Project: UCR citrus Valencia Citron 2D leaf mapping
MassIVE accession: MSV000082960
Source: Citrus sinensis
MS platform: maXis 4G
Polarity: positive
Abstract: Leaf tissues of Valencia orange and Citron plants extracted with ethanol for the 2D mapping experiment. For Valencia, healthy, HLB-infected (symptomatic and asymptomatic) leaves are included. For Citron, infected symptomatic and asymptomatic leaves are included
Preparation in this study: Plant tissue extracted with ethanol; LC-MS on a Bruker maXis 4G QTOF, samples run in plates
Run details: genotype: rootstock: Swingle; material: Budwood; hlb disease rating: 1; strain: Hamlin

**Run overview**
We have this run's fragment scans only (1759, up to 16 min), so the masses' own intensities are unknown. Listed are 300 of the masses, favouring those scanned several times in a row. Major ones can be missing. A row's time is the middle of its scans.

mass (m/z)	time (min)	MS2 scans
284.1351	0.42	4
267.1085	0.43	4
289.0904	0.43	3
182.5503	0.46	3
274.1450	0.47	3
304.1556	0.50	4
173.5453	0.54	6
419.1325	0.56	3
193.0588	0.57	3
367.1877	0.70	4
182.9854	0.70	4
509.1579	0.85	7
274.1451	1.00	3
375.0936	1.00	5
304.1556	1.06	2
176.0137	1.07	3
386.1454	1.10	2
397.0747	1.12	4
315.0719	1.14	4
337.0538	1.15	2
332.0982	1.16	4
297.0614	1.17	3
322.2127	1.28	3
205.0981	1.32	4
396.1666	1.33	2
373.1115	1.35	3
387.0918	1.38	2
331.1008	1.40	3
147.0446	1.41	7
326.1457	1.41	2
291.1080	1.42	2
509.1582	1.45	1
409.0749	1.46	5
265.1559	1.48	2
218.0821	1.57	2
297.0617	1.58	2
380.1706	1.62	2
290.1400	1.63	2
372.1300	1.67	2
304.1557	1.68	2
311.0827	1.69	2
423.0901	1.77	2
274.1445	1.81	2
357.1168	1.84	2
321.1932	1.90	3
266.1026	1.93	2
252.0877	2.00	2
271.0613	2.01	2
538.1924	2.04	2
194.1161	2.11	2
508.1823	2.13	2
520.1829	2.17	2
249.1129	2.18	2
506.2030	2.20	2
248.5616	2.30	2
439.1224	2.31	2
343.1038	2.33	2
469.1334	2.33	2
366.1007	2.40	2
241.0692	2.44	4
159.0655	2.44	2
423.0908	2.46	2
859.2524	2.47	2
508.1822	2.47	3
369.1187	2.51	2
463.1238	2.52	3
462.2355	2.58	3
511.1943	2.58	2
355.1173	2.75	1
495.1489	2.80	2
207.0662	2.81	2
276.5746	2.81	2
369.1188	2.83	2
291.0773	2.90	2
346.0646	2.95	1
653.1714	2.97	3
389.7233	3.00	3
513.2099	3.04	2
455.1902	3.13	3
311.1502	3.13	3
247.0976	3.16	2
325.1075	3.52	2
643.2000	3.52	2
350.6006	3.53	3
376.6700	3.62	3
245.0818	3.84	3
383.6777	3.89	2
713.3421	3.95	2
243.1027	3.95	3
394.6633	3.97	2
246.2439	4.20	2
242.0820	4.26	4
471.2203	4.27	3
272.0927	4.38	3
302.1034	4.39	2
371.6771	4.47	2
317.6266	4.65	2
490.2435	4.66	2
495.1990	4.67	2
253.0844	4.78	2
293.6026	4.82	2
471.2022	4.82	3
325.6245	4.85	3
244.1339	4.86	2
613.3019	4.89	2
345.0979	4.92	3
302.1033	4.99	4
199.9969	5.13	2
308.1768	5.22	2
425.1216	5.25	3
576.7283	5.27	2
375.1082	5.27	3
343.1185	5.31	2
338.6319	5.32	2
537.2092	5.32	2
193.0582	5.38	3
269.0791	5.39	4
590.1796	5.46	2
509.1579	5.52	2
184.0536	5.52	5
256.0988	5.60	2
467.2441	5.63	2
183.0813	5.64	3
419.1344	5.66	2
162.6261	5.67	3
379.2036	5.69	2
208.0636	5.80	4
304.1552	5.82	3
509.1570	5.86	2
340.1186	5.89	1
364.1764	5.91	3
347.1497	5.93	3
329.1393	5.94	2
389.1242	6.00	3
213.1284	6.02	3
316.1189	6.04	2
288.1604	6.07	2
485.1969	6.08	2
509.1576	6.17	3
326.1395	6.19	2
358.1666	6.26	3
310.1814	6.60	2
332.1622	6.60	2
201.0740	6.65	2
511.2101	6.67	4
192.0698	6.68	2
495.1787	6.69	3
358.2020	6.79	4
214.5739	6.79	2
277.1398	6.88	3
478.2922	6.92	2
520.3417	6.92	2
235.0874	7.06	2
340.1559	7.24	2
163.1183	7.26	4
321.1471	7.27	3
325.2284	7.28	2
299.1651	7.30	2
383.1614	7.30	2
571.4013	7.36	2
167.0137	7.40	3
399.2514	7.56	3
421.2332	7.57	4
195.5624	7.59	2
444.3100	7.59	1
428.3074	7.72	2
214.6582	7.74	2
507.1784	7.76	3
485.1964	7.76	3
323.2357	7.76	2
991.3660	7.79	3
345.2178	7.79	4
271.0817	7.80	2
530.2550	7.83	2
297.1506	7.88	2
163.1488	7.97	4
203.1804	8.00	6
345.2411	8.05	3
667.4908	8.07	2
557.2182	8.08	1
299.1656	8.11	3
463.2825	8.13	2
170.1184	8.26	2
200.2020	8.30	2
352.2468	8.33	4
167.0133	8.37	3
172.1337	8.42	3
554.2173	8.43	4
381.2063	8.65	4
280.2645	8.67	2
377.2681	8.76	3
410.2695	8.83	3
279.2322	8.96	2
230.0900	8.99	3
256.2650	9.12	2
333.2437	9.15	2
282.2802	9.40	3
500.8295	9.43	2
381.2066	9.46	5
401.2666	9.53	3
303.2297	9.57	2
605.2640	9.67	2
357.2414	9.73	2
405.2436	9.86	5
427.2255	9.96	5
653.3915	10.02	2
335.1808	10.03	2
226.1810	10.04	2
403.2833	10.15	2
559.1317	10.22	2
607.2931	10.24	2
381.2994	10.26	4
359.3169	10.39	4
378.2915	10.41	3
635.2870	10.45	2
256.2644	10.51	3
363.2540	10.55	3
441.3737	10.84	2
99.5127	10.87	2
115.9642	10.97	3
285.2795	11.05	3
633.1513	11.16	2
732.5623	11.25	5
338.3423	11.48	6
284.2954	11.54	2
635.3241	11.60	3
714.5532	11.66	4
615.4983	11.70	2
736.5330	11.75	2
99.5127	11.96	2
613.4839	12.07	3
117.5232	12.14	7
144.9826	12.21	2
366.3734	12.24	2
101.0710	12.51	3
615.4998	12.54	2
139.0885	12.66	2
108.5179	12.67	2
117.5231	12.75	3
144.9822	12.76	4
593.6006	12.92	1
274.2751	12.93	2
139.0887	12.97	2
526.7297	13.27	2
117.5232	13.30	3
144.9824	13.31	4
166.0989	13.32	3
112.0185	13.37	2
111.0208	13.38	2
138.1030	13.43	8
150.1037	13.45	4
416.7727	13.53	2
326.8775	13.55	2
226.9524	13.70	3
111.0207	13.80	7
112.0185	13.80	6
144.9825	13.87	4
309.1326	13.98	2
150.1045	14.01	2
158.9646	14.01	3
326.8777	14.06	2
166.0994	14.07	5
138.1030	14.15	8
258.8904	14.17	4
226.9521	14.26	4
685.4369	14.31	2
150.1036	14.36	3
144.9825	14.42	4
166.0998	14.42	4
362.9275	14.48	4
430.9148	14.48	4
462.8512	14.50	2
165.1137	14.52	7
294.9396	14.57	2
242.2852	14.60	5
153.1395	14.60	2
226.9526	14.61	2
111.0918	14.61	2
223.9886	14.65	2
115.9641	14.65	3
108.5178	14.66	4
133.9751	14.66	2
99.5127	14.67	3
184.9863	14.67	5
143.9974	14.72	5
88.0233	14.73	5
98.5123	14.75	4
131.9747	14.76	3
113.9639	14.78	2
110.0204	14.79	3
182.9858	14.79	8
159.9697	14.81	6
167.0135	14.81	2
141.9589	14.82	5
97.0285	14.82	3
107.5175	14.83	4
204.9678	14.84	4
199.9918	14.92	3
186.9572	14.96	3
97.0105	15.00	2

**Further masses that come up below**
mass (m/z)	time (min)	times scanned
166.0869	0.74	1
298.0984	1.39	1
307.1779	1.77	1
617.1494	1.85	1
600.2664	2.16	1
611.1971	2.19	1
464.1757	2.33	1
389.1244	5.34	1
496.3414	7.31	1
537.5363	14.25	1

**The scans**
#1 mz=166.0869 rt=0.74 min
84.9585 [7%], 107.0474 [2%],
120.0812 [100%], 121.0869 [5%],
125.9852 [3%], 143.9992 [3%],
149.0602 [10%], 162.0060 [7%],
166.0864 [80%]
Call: Likely Phenylalanine, NC(Cc1ccccc1)C(=O)O (C9H11NO2, [M+H]+). A better scan would help confirm this. Confidence 0.84.
Ranked candidates for C9H11NO2 [M+H]+: Phenylalanine, NC(Cc1ccccc1)C(=O)O (84%); none of these (16%)
Fragment ions: 166.0864 C9H12NO2+ (precursor); 149.0602 C9H9O2+ (loss of NH3); 120.0812 C8H10N+ phenylalanine immonium

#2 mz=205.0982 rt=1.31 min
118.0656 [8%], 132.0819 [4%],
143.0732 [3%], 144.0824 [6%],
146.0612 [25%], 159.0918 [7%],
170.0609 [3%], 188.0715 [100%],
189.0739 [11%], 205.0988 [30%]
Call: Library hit: Tryptophan; C11H12N2O2; [M+H]+; NC(Cc1c[nH]c2ccccc12)C(=O)O. Ambiguous: O=C(O)CNCc1c[nH]c2ccccc12 fits too.
Fragment ions: 205.0988 C11H13N2O2+ (precursor); 188.0715 C11H10NO2+ (loss of NH3); 170.0609 C11H8NO+ (loss of H2O + NH3); 159.0918 C10H11N2+ (loss of CH2O2); 146.0612 C9H8NO+ (loss of C2H5NO); 132.0819 C9H10N+ (loss of C2H3NO2); 118.0656 C8H8N+ (loss of C3H5NO2)

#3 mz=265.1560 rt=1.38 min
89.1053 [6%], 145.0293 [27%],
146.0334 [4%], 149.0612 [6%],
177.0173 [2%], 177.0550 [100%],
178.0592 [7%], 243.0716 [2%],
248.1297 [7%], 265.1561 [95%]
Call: Neutral formula C14H20N2O3 ([M+H]+); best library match Feruloylputrescine, SMILES COc1cc(C=CC(=O)NCCCCN)ccc1O. (Phenylpropanoids and polyketides > Cinnamic acids and derivatives).
Fragment ions: 265.1561 C14H21N2O3+ (precursor); 248.1297 C14H18NO3+ (loss of NH3); 177.0550 C10H9O3+ feruloyl acylium; 149.0612 C9H9O2+ (piece *C=Cc1ccc(O)c(OC)c1); 145.0293 C9H5O2+

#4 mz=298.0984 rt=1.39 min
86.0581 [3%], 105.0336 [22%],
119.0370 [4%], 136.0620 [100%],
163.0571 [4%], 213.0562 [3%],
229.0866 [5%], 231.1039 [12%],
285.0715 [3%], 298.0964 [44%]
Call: Likely 5'-methylthioadenosine, CSCC1OC(n2cnc3c(N)ncnc32)C(O)C1O (C11H15N5O3S, [M+H]+). Confidence 0.74.
Ranked candidates for C11H15N5O3S [M+H]+: 5'-methylthioadenosine, CSCC1OC(n2cnc3c(N)ncnc32)C(O)C1O (74%); none of these (26%)
Fragment ions: 298.0964 C11H16N5O3S+ (precursor); 136.0620 C5H6N5+ protonated adenine; 105.0336 C7H5O+

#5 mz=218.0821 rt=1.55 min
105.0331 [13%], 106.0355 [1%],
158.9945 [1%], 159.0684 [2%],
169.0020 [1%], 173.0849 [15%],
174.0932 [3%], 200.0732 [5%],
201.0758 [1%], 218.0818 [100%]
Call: Tentatively 2-(1-methyl-4-oxoquinolin-2-yl)acetic acid, Cn1c(CC(=O)O)cc(=O)c2ccccc21 (C12H11NO3, [M+H]+). Confidence 0.54. Likely class: Quinolines and derivatives. A better scan would help confirm this.
Ranked candidates for C12H11NO3 [M+H]+: 2-(1-methyl-4-oxoquinolin-2-yl)acetic acid, Cn1c(CC(=O)O)cc(=O)c2ccccc21 (54%); 2-(1-methyl-2-oxoquinolin-4-yl)acetic acid, Cn1c(=O)cc(CC(=O)O)c2ccccc21 (5%); none of these (41%)
Fragment ions: 218.0818 C12H12NO3+ (precursor); 173.0849 C11H11NO+•; 159.0684 C10H9NO+•; 105.0331 C7H5O+

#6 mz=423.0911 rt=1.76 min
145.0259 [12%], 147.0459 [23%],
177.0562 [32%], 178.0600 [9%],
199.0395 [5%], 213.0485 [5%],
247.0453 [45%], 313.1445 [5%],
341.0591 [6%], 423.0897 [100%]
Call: Tentatively COc1cc(C=CC(=O)OC(C(=O)O)C(O)C(OC)C(O)C(=O)O)ccc1O or a related isomer (C17H20O11, [M+Na]+). Confidence 0.51.
Ranked candidates for C17H20O11 [M+Na]+: COc1cc(C=CC(=O)OC(C(=O)O)C(O)C(OC)C(O)C(=O)O)ccc1O (15%); none of these (85%)
Fragment ions: 423.0897 C17H20NaO11+ (precursor); 247.0453 C9H11O8+; 199.0395 C12H7O3+; 177.0562 C10H9O3+; 145.0259 C7H6NaO2+

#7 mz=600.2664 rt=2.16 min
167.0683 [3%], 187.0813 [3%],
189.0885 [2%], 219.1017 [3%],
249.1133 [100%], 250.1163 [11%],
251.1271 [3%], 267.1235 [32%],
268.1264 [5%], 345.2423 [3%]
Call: [M+NH4]+ of C28H38O13. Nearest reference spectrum Lyoniresinol 9'-glucoside, COc1cc(C2c3c(cc(OC)c(O)c3OC)CC(CO)C2COC2OC(CO)C(O)C(O)C2O)cc(OC)c1O; the fit is partial, so an isomer is as likely. The isomer COc1cc(C2c3cc(OC)c(OC4OC(CO)C(O)C(O)C4O)c(OC)c3CC(CO)C2CO)cc(OC)c1O fits about as well. Class: Lignan glycosides.
Fragment ions: 267.1235 C14H19O5+; 251.1271 C14H19O4+; 249.1133 C14H17O4+; 219.1017 C13H15O3+

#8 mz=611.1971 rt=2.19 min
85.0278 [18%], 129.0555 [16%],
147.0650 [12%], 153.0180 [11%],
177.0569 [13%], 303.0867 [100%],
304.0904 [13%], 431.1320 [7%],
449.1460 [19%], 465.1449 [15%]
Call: Tentative: Hesperidin (C28H34O15, [M+H]+), COc1ccc(C2CC(=O)c3c(O)cc(OC4OC(COC5OC(C)C(O)C(O)C5O)C(O)C(O)C4O)cc3O2)cc1O, or a close isomer. Could also be Neohesperidin (COc1ccc(C2CC(=O)c3c(O)cc(OC4OC(CO)C(O)C(O)C4OC4OC(C)C(O)C(O)C4O)cc3O2)cc1O).
Fragment ions: 449.1460 C22H25O10+; 303.0867 C16H15O6+; 153.0180 C7H5O4+; 147.0650 C6H11O4+; 129.0555 C6H9O3+; 85.0278 C4H5O2+

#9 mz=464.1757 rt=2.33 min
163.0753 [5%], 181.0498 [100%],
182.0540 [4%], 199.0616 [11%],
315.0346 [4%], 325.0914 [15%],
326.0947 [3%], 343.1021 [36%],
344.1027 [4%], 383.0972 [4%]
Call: Tentatively COc1cc(C(=O)OCC2OC(OC(C)(C)C(=O)O)C(O)C(O)C2O)cc(OC)c1O or a related isomer (C19H26O12, [M+NH4]+). Confidence 0.65.
Ranked candidates for C19H26O12 [M+NH4]+: COc1cc(C(=O)OCC2OC(OC(C)(C)C(=O)O)C(O)C(O)C2O)cc(OC)c1O (41%); none of these (59%)
Fragment ions: 343.1021 C15H19O9+; 199.0616 C9H11O5+; 181.0498 C9H9O4+; 163.0753 C10H11O2+

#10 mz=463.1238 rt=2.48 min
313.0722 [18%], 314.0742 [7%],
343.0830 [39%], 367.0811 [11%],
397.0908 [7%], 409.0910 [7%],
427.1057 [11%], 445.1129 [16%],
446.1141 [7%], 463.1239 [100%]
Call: Tentative: Scoparin (C22H22O11, [M+H]+), COc1cc(-c2cc(=O)c3c(O)cc(O)c(C4OC(CO)C(O)C(O)C4O)c3o2)ccc1O, or a close isomer. Could also be Isoscoparin (COc1cc(-c2cc(=O)c3c(O)c(C4OC(CO)C(O)C(O)C4O)c(O)cc3o2)ccc1O). (Phenylpropanoids and polyketides / Flavonoids).
Fragment ions: 463.1239 C22H23O11+ (precursor); 445.1129 C22H21O10+ (loss of H2O); 427.1057 C22H19O9+ (loss of 2 H2O); 409.0910 C22H17O8+ (loss of 3 H2O); 397.0908 C21H17O8+; 367.0811 C20H15O7+; 343.0830 C18H15O7+; 313.0722 C17H13O6+

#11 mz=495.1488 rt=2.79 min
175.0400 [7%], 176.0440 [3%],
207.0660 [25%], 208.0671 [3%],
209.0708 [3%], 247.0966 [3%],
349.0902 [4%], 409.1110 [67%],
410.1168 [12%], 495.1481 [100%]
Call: [M+Na]+ of C21H28O12; probably COc1cc(C=CC(=O)OCC2OC(OC(C)(C)C(=O)O)C(O)C(O)C2O)cc(OC)c1O or a near isomer. Confidence 0.73. Likely class: Cinnamic acids and derivatives.
Fragment ions: 495.1481 C21H28NaO12+ (precursor); 409.1110 C17H22NaO10+ (loss of C4H6O2); 349.0902 C15H18NaO8+; 247.0966 C14H15O4+; 207.0660 C11H11O4+; 175.0400 C10H7O3+

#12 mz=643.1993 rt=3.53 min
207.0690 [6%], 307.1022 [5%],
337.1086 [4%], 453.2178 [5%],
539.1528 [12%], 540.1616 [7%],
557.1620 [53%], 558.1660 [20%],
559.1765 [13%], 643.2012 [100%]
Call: [M+Na]+ of C30H36O14; probably COc1cc(C2Oc3c(OC)cc(C=CC(=O)OCC4OC(OC(C)(C)C(=O)O)C(O)C(O)C4O)cc3C2CO)ccc1O or a near isomer. Confidence 0.75.
Ranked candidates for C30H36O14 [M+Na]+: COc1cc(C2Oc3c(OC)cc(C=CC(=O)OCC4OC(OC(C)(C)C(=O)O)C(O)C(O)C4O)cc3C2CO)ccc1O (43%); none of these (57%)
Fragment ions: 643.2012 C30H36NaO14+ (precursor); 557.1620 C26H30NaO12+ (loss of C4H6O2); 539.1528 C26H28NaO11+; 337.1086 C20H17O5+

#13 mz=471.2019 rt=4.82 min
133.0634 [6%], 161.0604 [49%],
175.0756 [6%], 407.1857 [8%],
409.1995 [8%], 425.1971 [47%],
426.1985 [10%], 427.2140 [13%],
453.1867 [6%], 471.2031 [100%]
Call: C26H30O8, [M+H]+: Limonin or an isomer (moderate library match). CC1(C)OC2CC(=O)OCC23C1CC(=O)C1(C)C3CCC2(C)C(c3ccoc3)OC(=O)C3OC321.
Fragment ions: 471.2031 C26H31O8+ (precursor); 427.2140 C25H31O6+ (loss of CO2); 425.1971 C25H29O6+ (loss of CH2O2); 409.1995 C25H29O5+ (loss of CH2O3); 407.1857 C25H27O5+ (loss of CH2O2 + H2O); 175.0756 C11H11O2+; 161.0604 C10H9O2+

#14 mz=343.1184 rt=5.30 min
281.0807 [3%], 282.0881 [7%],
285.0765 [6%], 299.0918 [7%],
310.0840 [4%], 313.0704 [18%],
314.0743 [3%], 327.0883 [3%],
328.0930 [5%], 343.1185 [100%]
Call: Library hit: Scutellarein tetramethyl ether; C19H18O6; [M+H]+; COc1ccc(-c2cc(=O)c3c(OC)c(OC)c(OC)cc3o2)cc1.
Fragment ions: 343.1185 C19H19O6+ (precursor); 327.0883 C18H15O6+ (loss of CH4); 313.0704 C17H13O6+ (loss of C2H6); 310.0840 C18H14O5+•; 299.0918 C17H15O5+ (loss of C2H4O); 285.0765 C16H13O5+ (loss of C3H6O); 282.0881 C17H14O4+•; 281.0807 C17H13O4+ (loss of C2H6O2)

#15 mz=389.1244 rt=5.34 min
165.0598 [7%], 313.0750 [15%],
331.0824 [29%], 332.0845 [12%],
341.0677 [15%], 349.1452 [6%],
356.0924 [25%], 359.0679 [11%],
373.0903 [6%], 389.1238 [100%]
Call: [M+H]+ of C20H20O8; probably Artemetin, COc1ccc(-c2oc3cc(OC)c(OC)c(O)c3c(=O)c2OC)cc1OC or a near isomer.

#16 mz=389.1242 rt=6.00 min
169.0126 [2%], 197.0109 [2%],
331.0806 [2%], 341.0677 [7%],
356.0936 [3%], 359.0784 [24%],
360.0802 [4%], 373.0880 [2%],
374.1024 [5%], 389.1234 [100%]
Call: C20H20O8, [M+H]+: 5-Demethylnobiletin or an isomer (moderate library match). COc1ccc(-c2cc(=O)c3c(O)c(OC)c(OC)c(OC)c3o2)cc1OC. Class: Phenylpropanoids and polyketides / Flavonoids.
Fragment ions: 389.1234 C20H21O8+ (precursor); 374.1024 C19H18O8+•; 359.0784 C18H15O8+ (loss of C2H6); 341.0677 C18H13O7+; 331.0806 C17H15O7+ (loss of C3H6O); 169.0126 C7H5O5+

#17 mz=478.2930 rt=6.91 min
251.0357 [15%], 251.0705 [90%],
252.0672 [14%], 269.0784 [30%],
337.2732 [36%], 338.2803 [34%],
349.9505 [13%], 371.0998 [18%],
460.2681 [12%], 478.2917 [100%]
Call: LPE 18:2, C23H44NO7P, [M+H]+; lysophosphatidylethanolamine by its class-specific fragments.
Fragment ions: 478.2917 C23H45NO7P+ (precursor); 337.2732 C21H37O3+; 269.0784 C9H18O7P+

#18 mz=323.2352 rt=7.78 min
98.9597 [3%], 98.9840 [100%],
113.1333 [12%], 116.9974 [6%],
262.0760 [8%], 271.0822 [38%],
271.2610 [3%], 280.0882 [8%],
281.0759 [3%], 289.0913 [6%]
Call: Tentatively Bis(2-ethylhexyl) phosphate, CCCCC(CC)COP(=O)(O)OCC(CC)CCCC (C16H35O4P, [M+H]+). Confidence 0.59.
Ranked candidates for C16H35O4P [M+H]+: Bis(2-ethylhexyl) phosphate, CCCCC(CC)COP(=O)(O)OCC(CC)CCCC (59%); none of these (41%)
Fragment ions: 113.1333 C8H17+; 98.9840 H4O4P+

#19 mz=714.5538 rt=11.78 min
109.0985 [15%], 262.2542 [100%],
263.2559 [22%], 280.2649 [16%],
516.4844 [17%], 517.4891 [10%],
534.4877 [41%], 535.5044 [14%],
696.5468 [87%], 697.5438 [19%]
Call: A weak lead: HexCer 34:2;O3, C40H75NO9, [M+H]+. Confidence 0.59.
Fragment ions: 696.5468 C40H74NO8+ (loss of H2O); 534.4877 C34H64NO3+; 280.2649 C18H34NO+; 262.2542 C18H32N+

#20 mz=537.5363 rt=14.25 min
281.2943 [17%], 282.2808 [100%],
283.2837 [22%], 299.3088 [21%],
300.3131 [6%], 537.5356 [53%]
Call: Tentatively N-[2-(hexadecanoylamino)ethyl]hexadecanamide, CCCCCCCCCCCCCCCC(=O)NCCNC(=O)CCCCCCCCCCCCCCC or a related isomer (C34H68N2O2, [M+H]+). Confidence 0.68. Likely class: Fatty Acyls.
Fragment ions: 537.5356 C34H69N2O2+ (precursor); 282.2808 C18H36NO+; 281.2943 C18H37N2+

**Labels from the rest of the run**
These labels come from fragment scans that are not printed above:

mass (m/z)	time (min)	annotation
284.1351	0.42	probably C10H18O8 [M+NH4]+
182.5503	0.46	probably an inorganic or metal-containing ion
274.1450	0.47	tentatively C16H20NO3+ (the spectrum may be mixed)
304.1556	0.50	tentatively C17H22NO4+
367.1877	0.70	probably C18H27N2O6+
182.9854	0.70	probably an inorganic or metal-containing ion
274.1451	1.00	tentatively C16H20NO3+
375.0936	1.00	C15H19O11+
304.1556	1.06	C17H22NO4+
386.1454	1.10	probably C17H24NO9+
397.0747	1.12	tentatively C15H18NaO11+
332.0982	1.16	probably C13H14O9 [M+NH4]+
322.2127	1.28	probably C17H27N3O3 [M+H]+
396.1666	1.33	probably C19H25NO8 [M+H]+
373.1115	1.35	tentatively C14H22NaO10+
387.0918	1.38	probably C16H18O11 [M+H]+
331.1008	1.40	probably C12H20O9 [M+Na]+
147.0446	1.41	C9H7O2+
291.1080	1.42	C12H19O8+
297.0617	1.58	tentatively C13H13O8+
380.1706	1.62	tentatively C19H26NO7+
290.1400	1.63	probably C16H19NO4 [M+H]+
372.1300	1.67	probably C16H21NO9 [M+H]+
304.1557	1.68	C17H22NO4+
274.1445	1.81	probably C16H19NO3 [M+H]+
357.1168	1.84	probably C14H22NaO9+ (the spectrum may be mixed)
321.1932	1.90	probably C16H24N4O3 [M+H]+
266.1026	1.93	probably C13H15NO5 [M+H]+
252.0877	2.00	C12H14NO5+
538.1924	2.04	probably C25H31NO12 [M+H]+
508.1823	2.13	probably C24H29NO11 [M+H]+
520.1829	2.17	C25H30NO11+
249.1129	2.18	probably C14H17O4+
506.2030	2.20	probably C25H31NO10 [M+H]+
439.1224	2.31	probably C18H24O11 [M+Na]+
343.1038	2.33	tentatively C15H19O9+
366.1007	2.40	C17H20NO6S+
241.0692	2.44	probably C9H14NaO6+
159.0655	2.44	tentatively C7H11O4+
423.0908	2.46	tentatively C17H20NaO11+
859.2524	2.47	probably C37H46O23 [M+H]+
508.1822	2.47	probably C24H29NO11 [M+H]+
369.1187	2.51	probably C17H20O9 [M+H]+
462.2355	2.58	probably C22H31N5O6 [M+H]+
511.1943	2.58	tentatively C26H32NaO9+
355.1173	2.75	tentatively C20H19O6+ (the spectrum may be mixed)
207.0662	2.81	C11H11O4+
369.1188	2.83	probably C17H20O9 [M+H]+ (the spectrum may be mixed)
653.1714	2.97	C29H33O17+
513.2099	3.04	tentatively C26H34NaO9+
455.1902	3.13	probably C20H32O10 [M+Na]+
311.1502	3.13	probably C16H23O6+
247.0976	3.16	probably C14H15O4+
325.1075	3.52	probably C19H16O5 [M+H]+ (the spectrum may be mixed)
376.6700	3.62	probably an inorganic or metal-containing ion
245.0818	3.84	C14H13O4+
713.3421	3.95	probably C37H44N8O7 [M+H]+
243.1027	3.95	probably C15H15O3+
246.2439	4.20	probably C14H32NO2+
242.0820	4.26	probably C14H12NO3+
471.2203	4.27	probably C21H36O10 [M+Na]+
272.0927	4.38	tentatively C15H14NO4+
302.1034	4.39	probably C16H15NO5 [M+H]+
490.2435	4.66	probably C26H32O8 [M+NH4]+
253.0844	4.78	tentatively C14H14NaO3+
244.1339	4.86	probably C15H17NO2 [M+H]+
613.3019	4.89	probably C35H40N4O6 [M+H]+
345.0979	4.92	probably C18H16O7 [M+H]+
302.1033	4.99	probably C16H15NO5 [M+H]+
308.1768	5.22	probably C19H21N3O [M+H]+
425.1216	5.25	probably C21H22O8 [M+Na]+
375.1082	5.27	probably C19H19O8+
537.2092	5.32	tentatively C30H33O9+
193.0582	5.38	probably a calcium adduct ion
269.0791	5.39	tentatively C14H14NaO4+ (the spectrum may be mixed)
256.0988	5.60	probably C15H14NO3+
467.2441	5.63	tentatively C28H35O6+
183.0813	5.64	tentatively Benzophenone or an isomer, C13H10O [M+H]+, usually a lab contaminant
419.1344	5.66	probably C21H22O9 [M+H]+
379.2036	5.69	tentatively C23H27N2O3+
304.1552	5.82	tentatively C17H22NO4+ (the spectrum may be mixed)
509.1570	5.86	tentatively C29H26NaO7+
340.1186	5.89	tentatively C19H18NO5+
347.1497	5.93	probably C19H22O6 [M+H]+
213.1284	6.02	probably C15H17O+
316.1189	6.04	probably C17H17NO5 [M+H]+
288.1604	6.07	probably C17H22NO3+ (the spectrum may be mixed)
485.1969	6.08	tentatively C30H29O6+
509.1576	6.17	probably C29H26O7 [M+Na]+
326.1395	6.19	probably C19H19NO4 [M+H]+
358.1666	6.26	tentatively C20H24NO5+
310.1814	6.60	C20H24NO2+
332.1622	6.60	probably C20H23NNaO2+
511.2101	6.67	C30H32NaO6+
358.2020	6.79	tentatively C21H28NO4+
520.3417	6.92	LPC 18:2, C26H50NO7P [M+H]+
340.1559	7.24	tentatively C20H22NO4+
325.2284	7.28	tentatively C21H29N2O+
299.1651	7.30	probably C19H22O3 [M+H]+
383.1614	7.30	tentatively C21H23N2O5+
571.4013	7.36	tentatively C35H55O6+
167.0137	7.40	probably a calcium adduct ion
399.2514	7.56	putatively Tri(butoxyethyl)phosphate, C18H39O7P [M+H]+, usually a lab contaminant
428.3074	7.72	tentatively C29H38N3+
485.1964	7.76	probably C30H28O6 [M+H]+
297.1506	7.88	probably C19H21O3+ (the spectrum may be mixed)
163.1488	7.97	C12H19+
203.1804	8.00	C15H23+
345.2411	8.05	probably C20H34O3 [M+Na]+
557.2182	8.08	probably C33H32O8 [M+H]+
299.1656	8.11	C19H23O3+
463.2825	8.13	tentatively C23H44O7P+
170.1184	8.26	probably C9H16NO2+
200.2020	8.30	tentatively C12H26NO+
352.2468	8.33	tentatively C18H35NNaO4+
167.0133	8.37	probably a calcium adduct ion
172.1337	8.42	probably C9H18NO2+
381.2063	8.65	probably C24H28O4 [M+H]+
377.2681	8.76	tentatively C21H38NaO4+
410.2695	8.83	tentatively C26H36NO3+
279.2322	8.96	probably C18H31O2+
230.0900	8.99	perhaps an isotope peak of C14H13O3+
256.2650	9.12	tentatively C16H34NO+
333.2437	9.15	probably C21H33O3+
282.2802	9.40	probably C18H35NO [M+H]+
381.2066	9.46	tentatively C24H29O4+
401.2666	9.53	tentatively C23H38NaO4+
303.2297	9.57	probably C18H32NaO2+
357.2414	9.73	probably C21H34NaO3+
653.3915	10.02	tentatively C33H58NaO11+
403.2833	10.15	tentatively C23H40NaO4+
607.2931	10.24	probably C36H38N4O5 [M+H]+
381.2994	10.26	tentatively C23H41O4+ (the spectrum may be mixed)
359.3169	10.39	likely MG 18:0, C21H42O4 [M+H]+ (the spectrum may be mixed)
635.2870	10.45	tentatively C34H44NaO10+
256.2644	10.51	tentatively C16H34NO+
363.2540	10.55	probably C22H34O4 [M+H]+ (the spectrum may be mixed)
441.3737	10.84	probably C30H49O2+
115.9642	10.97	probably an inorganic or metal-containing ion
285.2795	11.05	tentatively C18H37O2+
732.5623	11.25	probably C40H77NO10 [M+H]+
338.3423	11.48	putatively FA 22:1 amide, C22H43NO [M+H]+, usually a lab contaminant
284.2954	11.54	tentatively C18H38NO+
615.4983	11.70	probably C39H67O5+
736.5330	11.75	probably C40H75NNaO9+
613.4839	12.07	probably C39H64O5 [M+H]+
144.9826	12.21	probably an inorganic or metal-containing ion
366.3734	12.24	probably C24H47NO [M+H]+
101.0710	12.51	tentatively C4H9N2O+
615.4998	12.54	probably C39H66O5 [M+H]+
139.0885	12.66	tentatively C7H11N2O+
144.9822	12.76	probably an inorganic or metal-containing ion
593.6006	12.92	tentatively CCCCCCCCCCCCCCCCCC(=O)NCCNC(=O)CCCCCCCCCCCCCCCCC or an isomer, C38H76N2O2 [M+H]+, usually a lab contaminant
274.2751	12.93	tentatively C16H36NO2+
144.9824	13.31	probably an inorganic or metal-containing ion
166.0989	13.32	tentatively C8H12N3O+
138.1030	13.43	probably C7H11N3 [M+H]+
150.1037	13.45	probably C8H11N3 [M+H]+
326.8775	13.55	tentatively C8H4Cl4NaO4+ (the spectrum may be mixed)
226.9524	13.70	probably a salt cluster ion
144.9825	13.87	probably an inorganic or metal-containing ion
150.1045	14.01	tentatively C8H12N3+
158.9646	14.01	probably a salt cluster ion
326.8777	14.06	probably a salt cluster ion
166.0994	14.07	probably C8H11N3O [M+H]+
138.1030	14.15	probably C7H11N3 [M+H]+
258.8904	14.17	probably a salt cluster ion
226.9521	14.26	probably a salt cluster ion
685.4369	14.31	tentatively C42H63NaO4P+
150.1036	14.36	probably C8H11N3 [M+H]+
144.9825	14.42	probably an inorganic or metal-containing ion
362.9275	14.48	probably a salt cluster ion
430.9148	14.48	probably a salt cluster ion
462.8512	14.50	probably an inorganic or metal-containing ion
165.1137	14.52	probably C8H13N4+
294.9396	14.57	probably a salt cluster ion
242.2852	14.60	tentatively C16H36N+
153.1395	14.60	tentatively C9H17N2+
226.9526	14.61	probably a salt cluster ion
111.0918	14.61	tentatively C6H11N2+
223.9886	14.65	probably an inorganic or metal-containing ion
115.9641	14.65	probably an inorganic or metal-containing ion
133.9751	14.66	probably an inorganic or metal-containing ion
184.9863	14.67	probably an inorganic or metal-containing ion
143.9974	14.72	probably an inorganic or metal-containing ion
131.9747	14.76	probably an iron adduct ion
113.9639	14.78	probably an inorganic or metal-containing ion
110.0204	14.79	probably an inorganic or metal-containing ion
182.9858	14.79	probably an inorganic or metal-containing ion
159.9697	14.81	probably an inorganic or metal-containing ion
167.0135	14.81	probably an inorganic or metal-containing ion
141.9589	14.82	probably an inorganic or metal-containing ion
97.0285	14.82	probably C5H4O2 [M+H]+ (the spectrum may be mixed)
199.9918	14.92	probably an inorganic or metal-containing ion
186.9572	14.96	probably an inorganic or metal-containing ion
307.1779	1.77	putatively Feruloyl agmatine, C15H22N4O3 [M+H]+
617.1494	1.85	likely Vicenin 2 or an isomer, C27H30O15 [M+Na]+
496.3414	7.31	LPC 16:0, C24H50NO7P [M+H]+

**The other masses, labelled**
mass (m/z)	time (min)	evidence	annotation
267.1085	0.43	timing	probably [M+H]+ of the molecule that gives 284.1351 (C10H18O8)
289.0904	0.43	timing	probably [M+Na]+ of the molecule that gives 284.1351 (C10H18O8)
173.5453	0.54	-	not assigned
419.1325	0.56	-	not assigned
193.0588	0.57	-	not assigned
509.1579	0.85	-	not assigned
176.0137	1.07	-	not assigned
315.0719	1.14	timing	probably [M+H]+ of the molecule that gives 332.0982 (C13H14O9)
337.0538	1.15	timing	probably [M+Na]+ of the molecule that gives 332.0982 (C13H14O9)
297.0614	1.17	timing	probably [M+H-H2O]+ of the molecule that gives 332.0982 (C13H14O9)
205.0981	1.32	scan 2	putatively Tryptophan or an isomer, C11H12N2O2 [M+H]+
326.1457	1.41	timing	probably [M+NH4]+ of the molecule that gives 331.1008 (C12H20O9)
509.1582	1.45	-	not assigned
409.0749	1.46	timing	probably [M+Na]+ of the molecule that gives 387.0918 (C16H18O11)
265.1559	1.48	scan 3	putatively Feruloylputrescine, C14H20N2O3 [M+H]+
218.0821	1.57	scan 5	tentatively 2-(1-methyl-4-oxoquinolin-2-yl)acetic acid, C12H11NO3 [M+H]+
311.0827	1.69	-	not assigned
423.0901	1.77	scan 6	tentatively COc1cc(C=CC(=O)OC(C(=O)O)C(O)C(OC)C(O)C(=O)O)ccc1O or an isomer, C17H20O11 [M+Na]+
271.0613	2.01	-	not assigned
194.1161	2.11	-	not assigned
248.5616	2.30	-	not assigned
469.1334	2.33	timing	probably [M+Na]+ of the molecule that gives 464.1757 (C19H26O12)
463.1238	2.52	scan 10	tentatively Scoparin or an isomer, C22H22O11 [M+H]+
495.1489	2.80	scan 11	likely COc1cc(C=CC(=O)OCC2OC(OC(C)(C)C(=O)O)C(O)C(O)C2O)cc(OC)c1O or an isomer, C21H28O12 [M+Na]+
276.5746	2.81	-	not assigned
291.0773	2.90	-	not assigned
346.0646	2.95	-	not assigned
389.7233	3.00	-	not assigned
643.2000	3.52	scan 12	likely COc1cc(C2Oc3c(OC)cc(C=CC(=O)OCC4OC(OC(C)(C)C(=O)O)C(O)C(O)C4O)cc3C2CO)ccc1O or an isomer, C30H36O14 [M+Na]+
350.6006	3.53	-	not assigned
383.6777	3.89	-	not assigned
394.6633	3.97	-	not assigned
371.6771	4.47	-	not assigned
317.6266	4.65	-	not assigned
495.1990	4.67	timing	probably [M+Na]+ of the molecule that gives 490.2435 (C26H32O8)
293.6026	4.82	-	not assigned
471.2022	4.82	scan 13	tentatively Limonin or an isomer, C26H30O8 [M+H]+
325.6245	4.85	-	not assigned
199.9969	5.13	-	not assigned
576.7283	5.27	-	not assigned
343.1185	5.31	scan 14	putatively Scutellarein tetramethyl ether, C19H18O6 [M+H]+
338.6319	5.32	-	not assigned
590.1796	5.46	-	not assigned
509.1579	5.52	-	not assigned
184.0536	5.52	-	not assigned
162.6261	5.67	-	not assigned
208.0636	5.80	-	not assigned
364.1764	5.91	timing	probably [M+NH4]+ of the molecule that gives 347.1497 (C19H22O6)
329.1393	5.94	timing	probably [M+H-H2O]+ of the molecule that gives 347.1497 (C19H22O6)
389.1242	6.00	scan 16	tentatively 5-Demethylnobiletin or an isomer, C20H20O8 [M+H]+
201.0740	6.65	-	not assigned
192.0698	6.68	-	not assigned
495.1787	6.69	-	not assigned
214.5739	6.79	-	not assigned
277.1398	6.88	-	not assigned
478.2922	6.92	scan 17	LPE 18:2, C23H44NO7P [M+H]+
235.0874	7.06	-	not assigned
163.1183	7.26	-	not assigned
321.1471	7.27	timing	probably [M+Na]+ of the molecule that gives 299.1651 (C19H22O3)
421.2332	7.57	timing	probably [M+Na]+ of the molecule that gives 399.2514 (putatively Tri(butoxyethyl)phosphate), usually a lab contaminant
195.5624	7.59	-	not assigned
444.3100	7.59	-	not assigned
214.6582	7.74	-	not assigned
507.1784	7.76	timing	probably [M+Na]+ of the molecule that gives 485.1964 (C30H28O6)
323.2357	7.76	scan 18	tentatively Bis(2-ethylhexyl) phosphate, C16H35O4P [M+H]+, usually a lab contaminant
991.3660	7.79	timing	probably [2M+Na]+ of the molecule that gives 485.1964 (C30H28O6)
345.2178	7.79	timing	probably [M+Na]+ of the molecule that gives 323.2357 (tentatively Bis(2-ethylhexyl) phosphate), usually a lab contaminant
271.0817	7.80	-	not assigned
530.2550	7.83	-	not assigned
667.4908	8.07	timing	probably [2M+Na]+ of the molecule that gives 345.2411 (C20H34O3)
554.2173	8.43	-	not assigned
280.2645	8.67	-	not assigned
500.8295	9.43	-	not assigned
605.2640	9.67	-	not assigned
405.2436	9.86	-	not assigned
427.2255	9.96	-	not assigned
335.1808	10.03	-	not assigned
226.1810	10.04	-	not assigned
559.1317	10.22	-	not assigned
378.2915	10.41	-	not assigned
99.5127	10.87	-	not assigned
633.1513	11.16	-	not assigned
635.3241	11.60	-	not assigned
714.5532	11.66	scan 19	tentatively HexCer 34:2;O3, C40H75NO9 [M+H]+
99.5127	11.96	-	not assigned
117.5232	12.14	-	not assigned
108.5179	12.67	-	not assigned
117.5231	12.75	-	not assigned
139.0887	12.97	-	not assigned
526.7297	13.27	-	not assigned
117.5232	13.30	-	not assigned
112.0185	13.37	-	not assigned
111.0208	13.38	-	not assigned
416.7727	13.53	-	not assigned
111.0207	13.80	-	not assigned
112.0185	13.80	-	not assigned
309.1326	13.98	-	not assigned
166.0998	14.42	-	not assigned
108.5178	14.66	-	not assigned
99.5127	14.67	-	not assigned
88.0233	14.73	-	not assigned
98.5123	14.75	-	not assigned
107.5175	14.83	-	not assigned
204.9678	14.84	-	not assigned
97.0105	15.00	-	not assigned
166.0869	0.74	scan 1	likely Phenylalanine, C9H11NO2 [M+H]+
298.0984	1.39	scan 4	likely 5'-methylthioadenosine, C11H15N5O3S [M+H]+
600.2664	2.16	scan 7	tentatively Lyoniresinol 9'-glucoside or an isomer, C28H38O13 [M+NH4]+
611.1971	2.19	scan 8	tentatively Hesperidin or an isomer, C28H34O15 [M+H]+
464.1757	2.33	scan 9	tentatively COc1cc(C(=O)OCC2OC(OC(C)(C)C(=O)O)C(O)C(O)C2O)cc(OC)c1O or an isomer, C19H26O12 [M+NH4]+
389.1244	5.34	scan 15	likely Artemetin or an isomer, C20H20O8 [M+H]+
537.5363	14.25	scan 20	tentatively N-[2-(hexadecanoylamino)ethyl]hexadecanamide or an isomer, C34H68N2O2 [M+H]+, usually a lab contaminant

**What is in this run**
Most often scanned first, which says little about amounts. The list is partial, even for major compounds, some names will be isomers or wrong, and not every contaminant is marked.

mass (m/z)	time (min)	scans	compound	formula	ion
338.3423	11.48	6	putatively FA 22:1 amide, usually a lab contaminant	C22H43NO	[M+H]+
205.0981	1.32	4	putatively Tryptophan or an isomer	C11H12N2O2	[M+H]+
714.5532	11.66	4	tentatively HexCer 34:2;O3	C40H75NO9	[M+H]+
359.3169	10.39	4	likely MG 18:0 (the spectrum may be mixed)	C21H42O4	[M+H]+
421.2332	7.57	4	putatively Tri(butoxyethyl)phosphate, usually a lab contaminant	C18H39O7P	probably [M+Na]+
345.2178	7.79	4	tentatively Bis(2-ethylhexyl) phosphate, usually a lab contaminant	C16H35O4P	probably [M+Na]+
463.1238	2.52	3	tentatively Scoparin or an isomer	C22H22O11	[M+H]+
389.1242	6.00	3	tentatively 5-Demethylnobiletin or an isomer	C20H20O8	[M+H]+
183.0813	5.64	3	tentatively Benzophenone or an isomer, usually a lab contaminant	C13H10O	[M+H]+
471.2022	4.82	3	tentatively Limonin or an isomer	C26H30O8	[M+H]+
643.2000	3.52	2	likely COc1cc(C2Oc3c(OC)cc(C=CC(=O)OCC4OC(OC(C)(C)C(=O)O)C(O)C(O)C4O)cc3C2CO)ccc1O or an isomer	C30H36O14	[M+Na]+
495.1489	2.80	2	likely COc1cc(C=CC(=O)OCC2OC(OC(C)(C)C(=O)O)C(O)C(O)C2O)cc(OC)c1O or an isomer	C21H28O12	[M+Na]+
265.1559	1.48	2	putatively Feruloylputrescine	C14H20N2O3	[M+H]+
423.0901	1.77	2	tentatively COc1cc(C=CC(=O)OC(C(=O)O)C(O)C(OC)C(O)C(=O)O)ccc1O or an isomer	C17H20O11	[M+Na]+
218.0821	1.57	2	tentatively 2-(1-methyl-4-oxoquinolin-2-yl)acetic acid	C12H11NO3	[M+H]+
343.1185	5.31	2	putatively Scutellarein tetramethyl ether	C19H18O6	[M+H]+
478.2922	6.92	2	LPE 18:2	C23H44NO7P	[M+H]+
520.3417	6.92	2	LPC 18:2	C26H50NO7P	[M+H]+
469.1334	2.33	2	tentatively COc1cc(C(=O)OCC2OC(OC(C)(C)C(=O)O)C(O)C(O)C2O)cc(OC)c1O or an isomer	C19H26O12	probably [M+Na]+
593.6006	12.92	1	tentatively CCCCCCCCCCCCCCCCCC(=O)NCCNC(=O)CCCCCCCCCCCCCCCCC or an isomer, usually a lab contaminant	C38H76N2O2	[M+H]+
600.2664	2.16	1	tentatively Lyoniresinol 9'-glucoside or an isomer	C28H38O13	[M+NH4]+
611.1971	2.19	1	tentatively Hesperidin or an isomer	C28H34O15	[M+H]+
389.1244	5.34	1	likely Artemetin or an isomer	C20H20O8	[M+H]+
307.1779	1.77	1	putatively Feruloyl agmatine	C15H22N4O3	[M+H]+
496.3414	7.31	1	LPC 16:0	C24H50NO7P	[M+H]+
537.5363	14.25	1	tentatively N-[2-(hexadecanoylamino)ethyl]hexadecanamide or an isomer, usually a lab contaminant	C34H68N2O2	[M+H]+
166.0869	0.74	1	likely Phenylalanine	C9H11NO2	[M+H]+
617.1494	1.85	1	likely Vicenin 2 or an isomer	C27H30O15	[M+Na]+
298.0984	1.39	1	likely 5'-methylthioadenosine	C11H15N5O3S	[M+H]+